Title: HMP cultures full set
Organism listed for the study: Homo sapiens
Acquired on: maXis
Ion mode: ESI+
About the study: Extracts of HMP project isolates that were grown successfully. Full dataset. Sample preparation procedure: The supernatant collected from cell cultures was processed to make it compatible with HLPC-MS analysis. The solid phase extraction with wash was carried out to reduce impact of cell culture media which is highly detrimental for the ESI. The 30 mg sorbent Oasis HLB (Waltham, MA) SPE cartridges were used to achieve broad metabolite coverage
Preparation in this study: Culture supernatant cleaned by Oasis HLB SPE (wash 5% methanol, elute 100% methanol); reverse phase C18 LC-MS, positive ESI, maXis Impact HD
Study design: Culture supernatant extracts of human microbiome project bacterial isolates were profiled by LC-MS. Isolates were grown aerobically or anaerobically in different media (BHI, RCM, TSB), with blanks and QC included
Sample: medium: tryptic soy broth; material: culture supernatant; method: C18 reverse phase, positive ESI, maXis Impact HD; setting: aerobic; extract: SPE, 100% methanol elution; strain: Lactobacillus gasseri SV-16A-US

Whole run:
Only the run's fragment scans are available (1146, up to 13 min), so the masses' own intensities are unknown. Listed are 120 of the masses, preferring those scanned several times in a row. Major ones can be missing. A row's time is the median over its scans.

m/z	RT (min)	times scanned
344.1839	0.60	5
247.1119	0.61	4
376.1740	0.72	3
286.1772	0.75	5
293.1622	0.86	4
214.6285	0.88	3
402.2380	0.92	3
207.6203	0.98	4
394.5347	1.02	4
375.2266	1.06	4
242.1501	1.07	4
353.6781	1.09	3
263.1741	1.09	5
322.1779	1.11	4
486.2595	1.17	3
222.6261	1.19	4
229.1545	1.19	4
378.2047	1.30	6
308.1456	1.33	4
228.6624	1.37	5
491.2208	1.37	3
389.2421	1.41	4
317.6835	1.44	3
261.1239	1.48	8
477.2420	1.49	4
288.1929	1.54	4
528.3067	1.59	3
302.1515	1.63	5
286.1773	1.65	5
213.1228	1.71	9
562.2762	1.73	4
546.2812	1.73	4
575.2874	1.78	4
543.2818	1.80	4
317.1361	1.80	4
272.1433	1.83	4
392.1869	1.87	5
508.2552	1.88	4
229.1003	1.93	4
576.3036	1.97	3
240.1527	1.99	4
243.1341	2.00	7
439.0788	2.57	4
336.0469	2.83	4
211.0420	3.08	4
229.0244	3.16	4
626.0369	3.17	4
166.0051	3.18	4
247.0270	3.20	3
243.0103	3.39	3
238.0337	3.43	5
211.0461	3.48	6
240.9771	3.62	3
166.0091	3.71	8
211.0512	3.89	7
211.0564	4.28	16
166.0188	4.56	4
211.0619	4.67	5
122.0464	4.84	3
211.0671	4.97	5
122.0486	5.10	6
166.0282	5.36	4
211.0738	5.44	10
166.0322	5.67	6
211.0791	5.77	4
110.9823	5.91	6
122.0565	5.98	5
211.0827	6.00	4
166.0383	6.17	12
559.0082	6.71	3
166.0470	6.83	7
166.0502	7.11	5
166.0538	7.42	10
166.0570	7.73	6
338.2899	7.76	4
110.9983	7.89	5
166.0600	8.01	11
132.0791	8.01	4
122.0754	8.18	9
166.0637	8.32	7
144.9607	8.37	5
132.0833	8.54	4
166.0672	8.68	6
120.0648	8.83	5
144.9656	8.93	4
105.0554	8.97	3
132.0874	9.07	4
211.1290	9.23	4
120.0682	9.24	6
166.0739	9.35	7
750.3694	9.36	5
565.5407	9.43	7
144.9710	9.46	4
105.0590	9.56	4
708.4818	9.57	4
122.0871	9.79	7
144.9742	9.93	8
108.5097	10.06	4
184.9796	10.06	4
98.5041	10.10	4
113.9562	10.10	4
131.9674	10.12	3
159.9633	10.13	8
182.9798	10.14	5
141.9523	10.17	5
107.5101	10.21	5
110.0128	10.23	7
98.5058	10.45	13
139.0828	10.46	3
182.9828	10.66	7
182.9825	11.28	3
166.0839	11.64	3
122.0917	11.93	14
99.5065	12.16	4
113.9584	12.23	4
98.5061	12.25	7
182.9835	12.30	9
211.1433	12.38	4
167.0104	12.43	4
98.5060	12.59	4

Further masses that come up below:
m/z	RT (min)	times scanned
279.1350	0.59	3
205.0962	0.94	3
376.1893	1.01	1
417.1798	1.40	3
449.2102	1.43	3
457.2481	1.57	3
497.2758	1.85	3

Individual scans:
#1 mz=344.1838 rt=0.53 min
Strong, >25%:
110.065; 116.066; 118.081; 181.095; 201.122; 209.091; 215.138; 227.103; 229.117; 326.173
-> Likely formula C15H25N3O6 ([M+H]+, ion C15H26N3O6+).
Peak formulas, by exact mass: 229.117: C10H17N2O4+ loss of C5H9NO2; 227.103: C10H15N2O4+ loss of C5H11NO2; 215.138: C10H19N2O3+ loss of C5H7NO3; 209.091: C10H13N2O3+ loss of C5H13NO3; 201.122: C9H17N2O3+ loss of C6H9NO3; 181.095: C9H13N2O2+ loss of C6H13NO4

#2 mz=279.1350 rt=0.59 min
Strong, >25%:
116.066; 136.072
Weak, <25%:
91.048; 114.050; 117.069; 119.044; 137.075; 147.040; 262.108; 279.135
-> Putatively tyrosyl-proline (C14H18N2O4, [M+H]+): NC(Cc1ccc(O)cc1)C(=O)N1CCCC1C(=O)O. Belongs to Carboxylic acids and derivatives.
Peak formulas, by exact mass: 279.135: precursor; 262.108: C14H16NO4+ loss of NH3; 147.040: C4H7N2O4+ loss of C10H12; 119.044: C3H7N2O3+ loss of C11H12O

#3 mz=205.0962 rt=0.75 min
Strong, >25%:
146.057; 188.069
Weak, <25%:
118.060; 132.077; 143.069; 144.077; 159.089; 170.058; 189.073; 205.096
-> [M+H]+ of Tryptophan (C11H12N2O2); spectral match. NC(Cc1c[nH]c2ccccc12)C(=O)O The spectrum does not separate it from O=C(O)CNCc1c[nH]c2ccccc12. Compound class: Indoles and derivatives.
Peak formulas, by exact mass: 205.096: precursor; 188.069: C11H10NO2+ loss of NH3

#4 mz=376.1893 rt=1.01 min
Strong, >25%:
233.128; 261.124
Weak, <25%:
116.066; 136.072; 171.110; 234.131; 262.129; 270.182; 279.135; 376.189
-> Likely Pro-Tyr-Pro, O=C(NC(Cc1ccc(O)cc1)C(=O)N1CCCC1C(=O)O)C1CCCN1 or a close isomer (C19H25N3O5, [M+H]+).
Peak formulas, by exact mass: 376.189: precursor; 261.124: C14H17N2O3+ loss of C5H9NO2; 233.128: C13H17N2O2+ loss of C6H9NO3; 136.072: C3H10N3O3+

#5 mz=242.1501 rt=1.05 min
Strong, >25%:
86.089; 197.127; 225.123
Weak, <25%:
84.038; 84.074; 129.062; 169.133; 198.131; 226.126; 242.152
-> Tentatively CC(C)CC1NC(=O)C(CCC(N)=O)NC1=O or a related isomer (C11H19N3O3, [M+H]+). Likely class: Carboxylic acids and derivatives. A better scan would help confirm this.
Peak formulas, by exact mass: 225.123: C11H17N2O3+ loss of NH3; 197.127: C10H17N2O2+ loss of CH3NO

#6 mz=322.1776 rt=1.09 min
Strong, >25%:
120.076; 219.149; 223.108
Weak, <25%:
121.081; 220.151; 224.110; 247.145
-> Likely Val-Phe-Gly, CC(C)C(N)C(=O)NC(Cc1ccccc1)C(=O)NCC(=O)O or a close isomer (C16H23N3O4, [M+H]+). Likely class: Polypeptides.
Peak formulas, by exact mass: 247.145: C14H19N2O2+ loss of C2H5NO2; 223.108: C11H15N2O3+ loss of C5H9NO; 219.149: C13H19N2O+ loss of C3H5NO3; 120.076: C3H10N3O2+

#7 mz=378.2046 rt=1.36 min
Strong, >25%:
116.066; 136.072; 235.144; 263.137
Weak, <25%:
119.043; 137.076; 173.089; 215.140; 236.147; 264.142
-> Likely formula C19H27N3O5 ([M+H]+, ion C19H28N3O5+). Likely class: Carboxylic acids and derivatives.
Chance of each structure for C19H27N3O5 [M+H]+: Tyr-Val-Pro, CC(C)C(NC(=O)C(N)Cc1ccc(O)cc1)C(=O)N1CCCC1C(=O)O: 0.15; Val-Tyr-Pro, CC(C)C(N)C(=O)NC(Cc1ccc(O)cc1)C(=O)N1CCCC1C(=O)O: 0.07; other: 0.78
Peak formulas, by exact mass: 263.137: C14H19N2O3+ loss of C5H9NO2; 235.144: C13H19N2O2+ loss of C6H9NO3; 136.072: C3H10N3O3+

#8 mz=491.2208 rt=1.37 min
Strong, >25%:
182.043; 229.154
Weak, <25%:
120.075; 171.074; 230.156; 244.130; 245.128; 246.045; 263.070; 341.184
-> Likely formula C20H34N4O8S ([M+H]+, ion C20H35N4O8S+). Likely class: Polypeptides.
Peak formulas, by exact mass: 341.184: C12H29N4O5S+ loss of C8H6O3; 245.128: C14H17N2O2+; 244.130: C10H18N3O4+; 229.154: C11H21N2O3+

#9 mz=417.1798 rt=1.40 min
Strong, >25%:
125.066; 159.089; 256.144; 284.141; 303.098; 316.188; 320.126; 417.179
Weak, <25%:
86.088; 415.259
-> Likely O=C(O)CC(NC(=O)C(Cc1c[nH]c2ccccc12)NC(=O)C1CCCN1)C(=O)O or a close isomer (C20H24N4O6, [M+H]+).
Peak formulas, by exact mass: 417.179: precursor; 316.188: C17H24N4O2+•; 303.098: C15H15N2O5+ loss of C5H10N2O; 256.144: C15H18N3O+ loss of C5H7NO5

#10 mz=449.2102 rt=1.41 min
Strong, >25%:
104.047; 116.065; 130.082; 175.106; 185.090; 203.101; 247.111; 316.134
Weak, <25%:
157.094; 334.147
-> Tentatively CSCCC(NC(=O)C(NC(=O)C(N)C(C)O)C(C)O)C(=O)N1CCCC1C(=O)O or a related isomer (C18H32N4O7S, [M+H]+). Likely class: Carboxylic acids and derivatives.
Peak formulas, by exact mass: 334.147: C12H22N4O7+•; 247.111: C10H19N2O3S+; 203.101: C8H15N2O4+

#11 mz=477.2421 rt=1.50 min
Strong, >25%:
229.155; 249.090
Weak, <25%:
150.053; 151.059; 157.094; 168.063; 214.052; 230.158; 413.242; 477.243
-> Likely formula C20H36N4O7S ([M+H]+, ion C20H37N4O7S+). Likely class: Polypeptides.
Chance of each structure for C20H36N4O7S [M+H]+: CCC(C)C(NC(=O)C1CCCN1C(=O)C(CCS(C)=O)NC(=O)C(N)C(C)O)C(=O)O (in silico): 0.08; CC(C)CC(NC(=O)C1CCCN1C(=O)C(CCS(C)=O)NC(=O)C(N)C(C)O)C(=O)O (in silico): 0.03; other: 0.89
Peak formulas, by exact mass: 229.155: C11H21N2O3+; 214.052: C9H12NO3S+; 151.059: C5H11O5+

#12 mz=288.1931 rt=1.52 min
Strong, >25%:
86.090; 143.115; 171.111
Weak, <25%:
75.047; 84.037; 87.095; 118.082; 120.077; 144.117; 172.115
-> Likely formula C13H25N3O4 ([M+H]+, ion C13H26N3O4+). Much of the strong signal is not assigned to this ion.

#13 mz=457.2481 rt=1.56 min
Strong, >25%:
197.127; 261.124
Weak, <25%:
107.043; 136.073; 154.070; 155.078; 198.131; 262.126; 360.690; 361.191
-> Tentatively Mabetailiamide, CC(C)C1NC(=O)C2CCCN2C(=O)C(Cc2ccc(O)cc2)NC(=O)C2CCCN2C1=O or a related isomer (C24H32N4O5, [M+H]+). Likely class: Carboxylic acids and derivatives.
Peak formulas, by exact mass: 361.191: C23H25N2O2+; 261.124: C14H17N2O3+ loss of C10H16N2O2; 197.127: C10H17N2O2+; 154.070: C4H12NO5+

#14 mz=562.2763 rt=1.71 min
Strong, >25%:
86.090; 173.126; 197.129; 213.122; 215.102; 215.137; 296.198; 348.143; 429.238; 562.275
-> Likely formula C23H39N5O11 ([M+H]+, ion C23H40N5O11+). Likely class: Carboxylic acids and derivatives.
Peak formulas, by exact mass: 562.275: precursor; 348.143: C15H24O9+•; 215.102: C9H15N2O4+; 213.122: C10H17N2O3+; 197.129: C10H17N2O2+

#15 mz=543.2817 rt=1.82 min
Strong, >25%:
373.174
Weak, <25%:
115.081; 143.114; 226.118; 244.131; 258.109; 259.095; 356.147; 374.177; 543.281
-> Likely formula C23H38N6O9 ([M+H]+, ion C23H39N6O9+).
Chance of each structure for C23H38N6O9 [M+H]+: CCC(C)C(NC(=O)CN)C(=O)N1CCCC1C(=O)NC(CCC(N)=O)C(=O)NC(CCC(=O)O)C(=O)O (in silico): 0.12; CC(C)CC(NC(=O)CN)C(=O)N1CCCC1C(=O)NC(CCC(N)=O)C(=O)NC(CCC(=O)O)C(=O)O (in silico): 0.09; other: 0.79
Peak formulas, by exact mass: 543.281: precursor; 373.174: C20H25N2O5+; 356.147: C20H22NO5+; 226.118: C10H16N3O3+

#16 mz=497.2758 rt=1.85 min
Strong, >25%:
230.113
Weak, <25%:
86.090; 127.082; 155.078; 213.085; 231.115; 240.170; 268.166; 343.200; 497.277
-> Tentatively CCC(C)C(NC(=O)C1CCCN1C(=O)CN)C(=O)N1CCCC1C(=O)NC(CC(N)=O)C(=O)O or a related isomer (C22H36N6O7, [M+H]+). Likely class: Polypeptides.
Peak formulas, by exact mass: 240.170: C12H22N3O2+; 230.113: C9H16N3O4+

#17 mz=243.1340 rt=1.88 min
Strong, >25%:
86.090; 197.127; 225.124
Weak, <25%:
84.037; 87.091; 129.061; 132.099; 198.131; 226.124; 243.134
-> Likely formula C11H18N2O4 ([M+H]+, ion C11H19N2O4+). Likely class: Carboxylic acids and derivatives.
Peak formulas, by exact mass: 243.134: precursor; 225.124: C11H17N2O3+ loss of H2O; 197.127: C10H17N2O2+ loss of CH2O2

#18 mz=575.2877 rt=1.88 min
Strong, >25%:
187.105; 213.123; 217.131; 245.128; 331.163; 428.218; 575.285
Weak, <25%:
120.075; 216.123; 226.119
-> Tentatively NC(=O)CCC(NC(=O)C1CCCN1C(=O)C1CCCN1C(=O)C(N)Cc1ccccc1)C(=O)NC(CO)C(=O)O or a related isomer (C27H38N6O8, [M+H]+).
Peak formulas, by exact mass: 575.285: precursor; 428.218: C23H30N3O5+ loss of C4H9N3O3; 245.128: C14H17N2O2+; 213.123: C10H17N2O3+

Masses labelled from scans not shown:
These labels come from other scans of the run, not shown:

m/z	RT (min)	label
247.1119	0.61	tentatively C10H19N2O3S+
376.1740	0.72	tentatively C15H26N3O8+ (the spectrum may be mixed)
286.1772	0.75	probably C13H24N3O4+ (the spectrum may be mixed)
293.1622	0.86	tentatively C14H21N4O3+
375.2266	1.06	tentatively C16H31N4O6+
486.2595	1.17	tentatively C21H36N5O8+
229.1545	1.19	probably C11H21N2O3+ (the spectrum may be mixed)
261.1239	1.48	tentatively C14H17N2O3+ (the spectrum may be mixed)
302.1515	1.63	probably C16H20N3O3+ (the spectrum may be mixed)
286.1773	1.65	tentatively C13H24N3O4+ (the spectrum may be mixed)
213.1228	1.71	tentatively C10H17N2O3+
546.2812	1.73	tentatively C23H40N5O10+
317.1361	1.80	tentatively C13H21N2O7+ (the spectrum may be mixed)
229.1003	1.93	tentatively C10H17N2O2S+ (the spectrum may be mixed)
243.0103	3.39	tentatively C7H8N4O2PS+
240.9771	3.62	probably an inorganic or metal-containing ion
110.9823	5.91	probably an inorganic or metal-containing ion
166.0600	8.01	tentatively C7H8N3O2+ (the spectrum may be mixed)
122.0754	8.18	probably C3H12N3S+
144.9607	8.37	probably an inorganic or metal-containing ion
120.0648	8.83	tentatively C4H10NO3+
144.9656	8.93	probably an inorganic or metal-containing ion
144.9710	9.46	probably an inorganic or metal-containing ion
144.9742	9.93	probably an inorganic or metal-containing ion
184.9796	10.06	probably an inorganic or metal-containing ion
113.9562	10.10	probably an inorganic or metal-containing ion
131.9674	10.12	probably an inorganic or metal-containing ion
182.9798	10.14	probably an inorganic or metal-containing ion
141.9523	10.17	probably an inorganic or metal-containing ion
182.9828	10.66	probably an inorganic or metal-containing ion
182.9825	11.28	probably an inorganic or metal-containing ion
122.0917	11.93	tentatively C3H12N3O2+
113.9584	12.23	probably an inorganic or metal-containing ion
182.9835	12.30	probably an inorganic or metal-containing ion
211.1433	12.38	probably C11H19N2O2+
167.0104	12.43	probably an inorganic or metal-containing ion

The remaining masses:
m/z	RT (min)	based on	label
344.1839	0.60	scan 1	probably C15H25N3O6 [M+H]+
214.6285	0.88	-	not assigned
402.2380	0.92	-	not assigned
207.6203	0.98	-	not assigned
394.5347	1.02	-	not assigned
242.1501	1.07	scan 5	tentatively CC(C)CC1NC(=O)C(CCC(N)=O)NC1=O or an isomer, C11H19N3O3 [M+H]+
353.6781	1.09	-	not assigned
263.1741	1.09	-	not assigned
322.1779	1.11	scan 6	likely Val-Phe-Gly or an isomer, C16H23N3O4 [M+H]+
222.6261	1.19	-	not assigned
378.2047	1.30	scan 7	probably C19H27N3O5 [M+H]+
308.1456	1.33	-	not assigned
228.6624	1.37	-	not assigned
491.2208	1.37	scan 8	probably C20H34N4O8S [M+H]+
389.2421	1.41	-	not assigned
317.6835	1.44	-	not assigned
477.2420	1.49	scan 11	probably C20H36N4O7S [M+H]+
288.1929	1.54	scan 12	probably C13H25N3O4 [M+H]+ (the spectrum may be mixed)
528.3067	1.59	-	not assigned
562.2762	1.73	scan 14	probably C23H39N5O11 [M+H]+
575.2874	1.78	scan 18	tentatively NC(=O)CCC(NC(=O)C1CCCN1C(=O)C1CCCN1C(=O)C(N)Cc1ccccc1)C(=O)NC(CO)C(=O)O or an isomer, C27H38N6O8 [M+H]+
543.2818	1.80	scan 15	probably C23H38N6O9 [M+H]+
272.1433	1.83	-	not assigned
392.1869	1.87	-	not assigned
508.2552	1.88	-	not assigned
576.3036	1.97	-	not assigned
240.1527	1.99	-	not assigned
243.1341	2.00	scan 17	probably C11H18N2O4 [M+H]+
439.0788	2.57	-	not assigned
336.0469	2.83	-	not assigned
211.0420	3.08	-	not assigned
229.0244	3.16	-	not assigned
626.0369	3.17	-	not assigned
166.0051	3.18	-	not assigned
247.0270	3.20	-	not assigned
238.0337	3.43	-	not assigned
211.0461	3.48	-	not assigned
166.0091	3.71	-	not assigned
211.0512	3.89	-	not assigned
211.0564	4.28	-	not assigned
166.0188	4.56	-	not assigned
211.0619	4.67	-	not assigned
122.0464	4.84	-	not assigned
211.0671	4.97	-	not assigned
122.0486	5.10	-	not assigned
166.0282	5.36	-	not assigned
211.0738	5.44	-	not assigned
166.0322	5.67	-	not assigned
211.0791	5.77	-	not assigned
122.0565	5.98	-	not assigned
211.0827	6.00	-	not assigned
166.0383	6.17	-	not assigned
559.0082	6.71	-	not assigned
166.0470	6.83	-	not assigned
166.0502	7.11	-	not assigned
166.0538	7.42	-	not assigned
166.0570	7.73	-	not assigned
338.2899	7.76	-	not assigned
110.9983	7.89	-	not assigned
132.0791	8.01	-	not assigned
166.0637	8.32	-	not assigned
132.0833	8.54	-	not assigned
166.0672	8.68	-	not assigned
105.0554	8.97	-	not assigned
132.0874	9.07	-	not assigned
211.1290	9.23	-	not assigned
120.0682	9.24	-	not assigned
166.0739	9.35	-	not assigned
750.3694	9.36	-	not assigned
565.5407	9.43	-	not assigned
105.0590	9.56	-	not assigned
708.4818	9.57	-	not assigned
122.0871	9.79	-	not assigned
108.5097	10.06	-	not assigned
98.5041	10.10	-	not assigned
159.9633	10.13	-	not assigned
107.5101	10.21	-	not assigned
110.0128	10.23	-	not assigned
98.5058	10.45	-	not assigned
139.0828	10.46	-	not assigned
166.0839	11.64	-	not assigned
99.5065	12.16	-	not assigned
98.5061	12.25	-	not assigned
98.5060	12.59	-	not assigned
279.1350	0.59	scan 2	putatively tyrosyl-proline, C14H18N2O4 [M+H]+
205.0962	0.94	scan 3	putatively Tryptophan or an isomer, C11H12N2O2 [M+H]+
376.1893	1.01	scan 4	likely Pro-Tyr-Pro or an isomer, C19H25N3O5 [M+H]+
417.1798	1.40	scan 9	likely O=C(O)CC(NC(=O)C(Cc1c[nH]c2ccccc12)NC(=O)C1CCCN1)C(=O)O or an isomer, C20H24N4O6 [M+H]+
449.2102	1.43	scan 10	tentatively CSCCC(NC(=O)C(NC(=O)C(N)C(C)O)C(C)O)C(=O)N1CCCC1C(=O)O or an isomer, C18H32N4O7S [M+H]+
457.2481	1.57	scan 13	tentatively Mabetailiamide or an isomer, C24H32N4O5 [M+H]+
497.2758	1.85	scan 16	tentatively CCC(C)C(NC(=O)C1CCCN1C(=O)CN)C(=O)N1CCCC1C(=O)NC(CC(N)=O)C(=O)O or an isomer, C22H36N6O7 [M+H]+

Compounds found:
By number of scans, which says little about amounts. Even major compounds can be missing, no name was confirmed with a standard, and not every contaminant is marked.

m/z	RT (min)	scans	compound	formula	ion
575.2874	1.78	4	tentatively NC(=O)CCC(NC(=O)C1CCCN1C(=O)C1CCCN1C(=O)C(N)Cc1ccccc1)C(=O)NC(CO)C(=O)O or an isomer	C27H38N6O8	[M+H]+
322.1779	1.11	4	likely Val-Phe-Gly or an isomer	C16H23N3O4	[M+H]+
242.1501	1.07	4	tentatively CC(C)CC1NC(=O)C(CCC(N)=O)NC1=O or an isomer	C11H19N3O3	[M+H]+
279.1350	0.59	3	putatively tyrosyl-proline	C14H18N2O4	[M+H]+
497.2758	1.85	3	tentatively CCC(C)C(NC(=O)C1CCCN1C(=O)CN)C(=O)N1CCCC1C(=O)NC(CC(N)=O)C(=O)O or an isomer	C22H36N6O7	[M+H]+
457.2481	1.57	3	tentatively Mabetailiamide or an isomer	C24H32N4O5	[M+H]+
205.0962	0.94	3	putatively Tryptophan or an isomer	C11H12N2O2	[M+H]+
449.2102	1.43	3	tentatively CSCCC(NC(=O)C(NC(=O)C(N)C(C)O)C(C)O)C(=O)N1CCCC1C(=O)O or an isomer	C18H32N4O7S	[M+H]+
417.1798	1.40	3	likely O=C(O)CC(NC(=O)C(Cc1c[nH]c2ccccc12)NC(=O)C1CCCN1)C(=O)O or an isomer	C20H24N4O6	[M+H]+
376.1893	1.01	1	likely Pro-Tyr-Pro or an isomer	C19H25N3O5	[M+H]+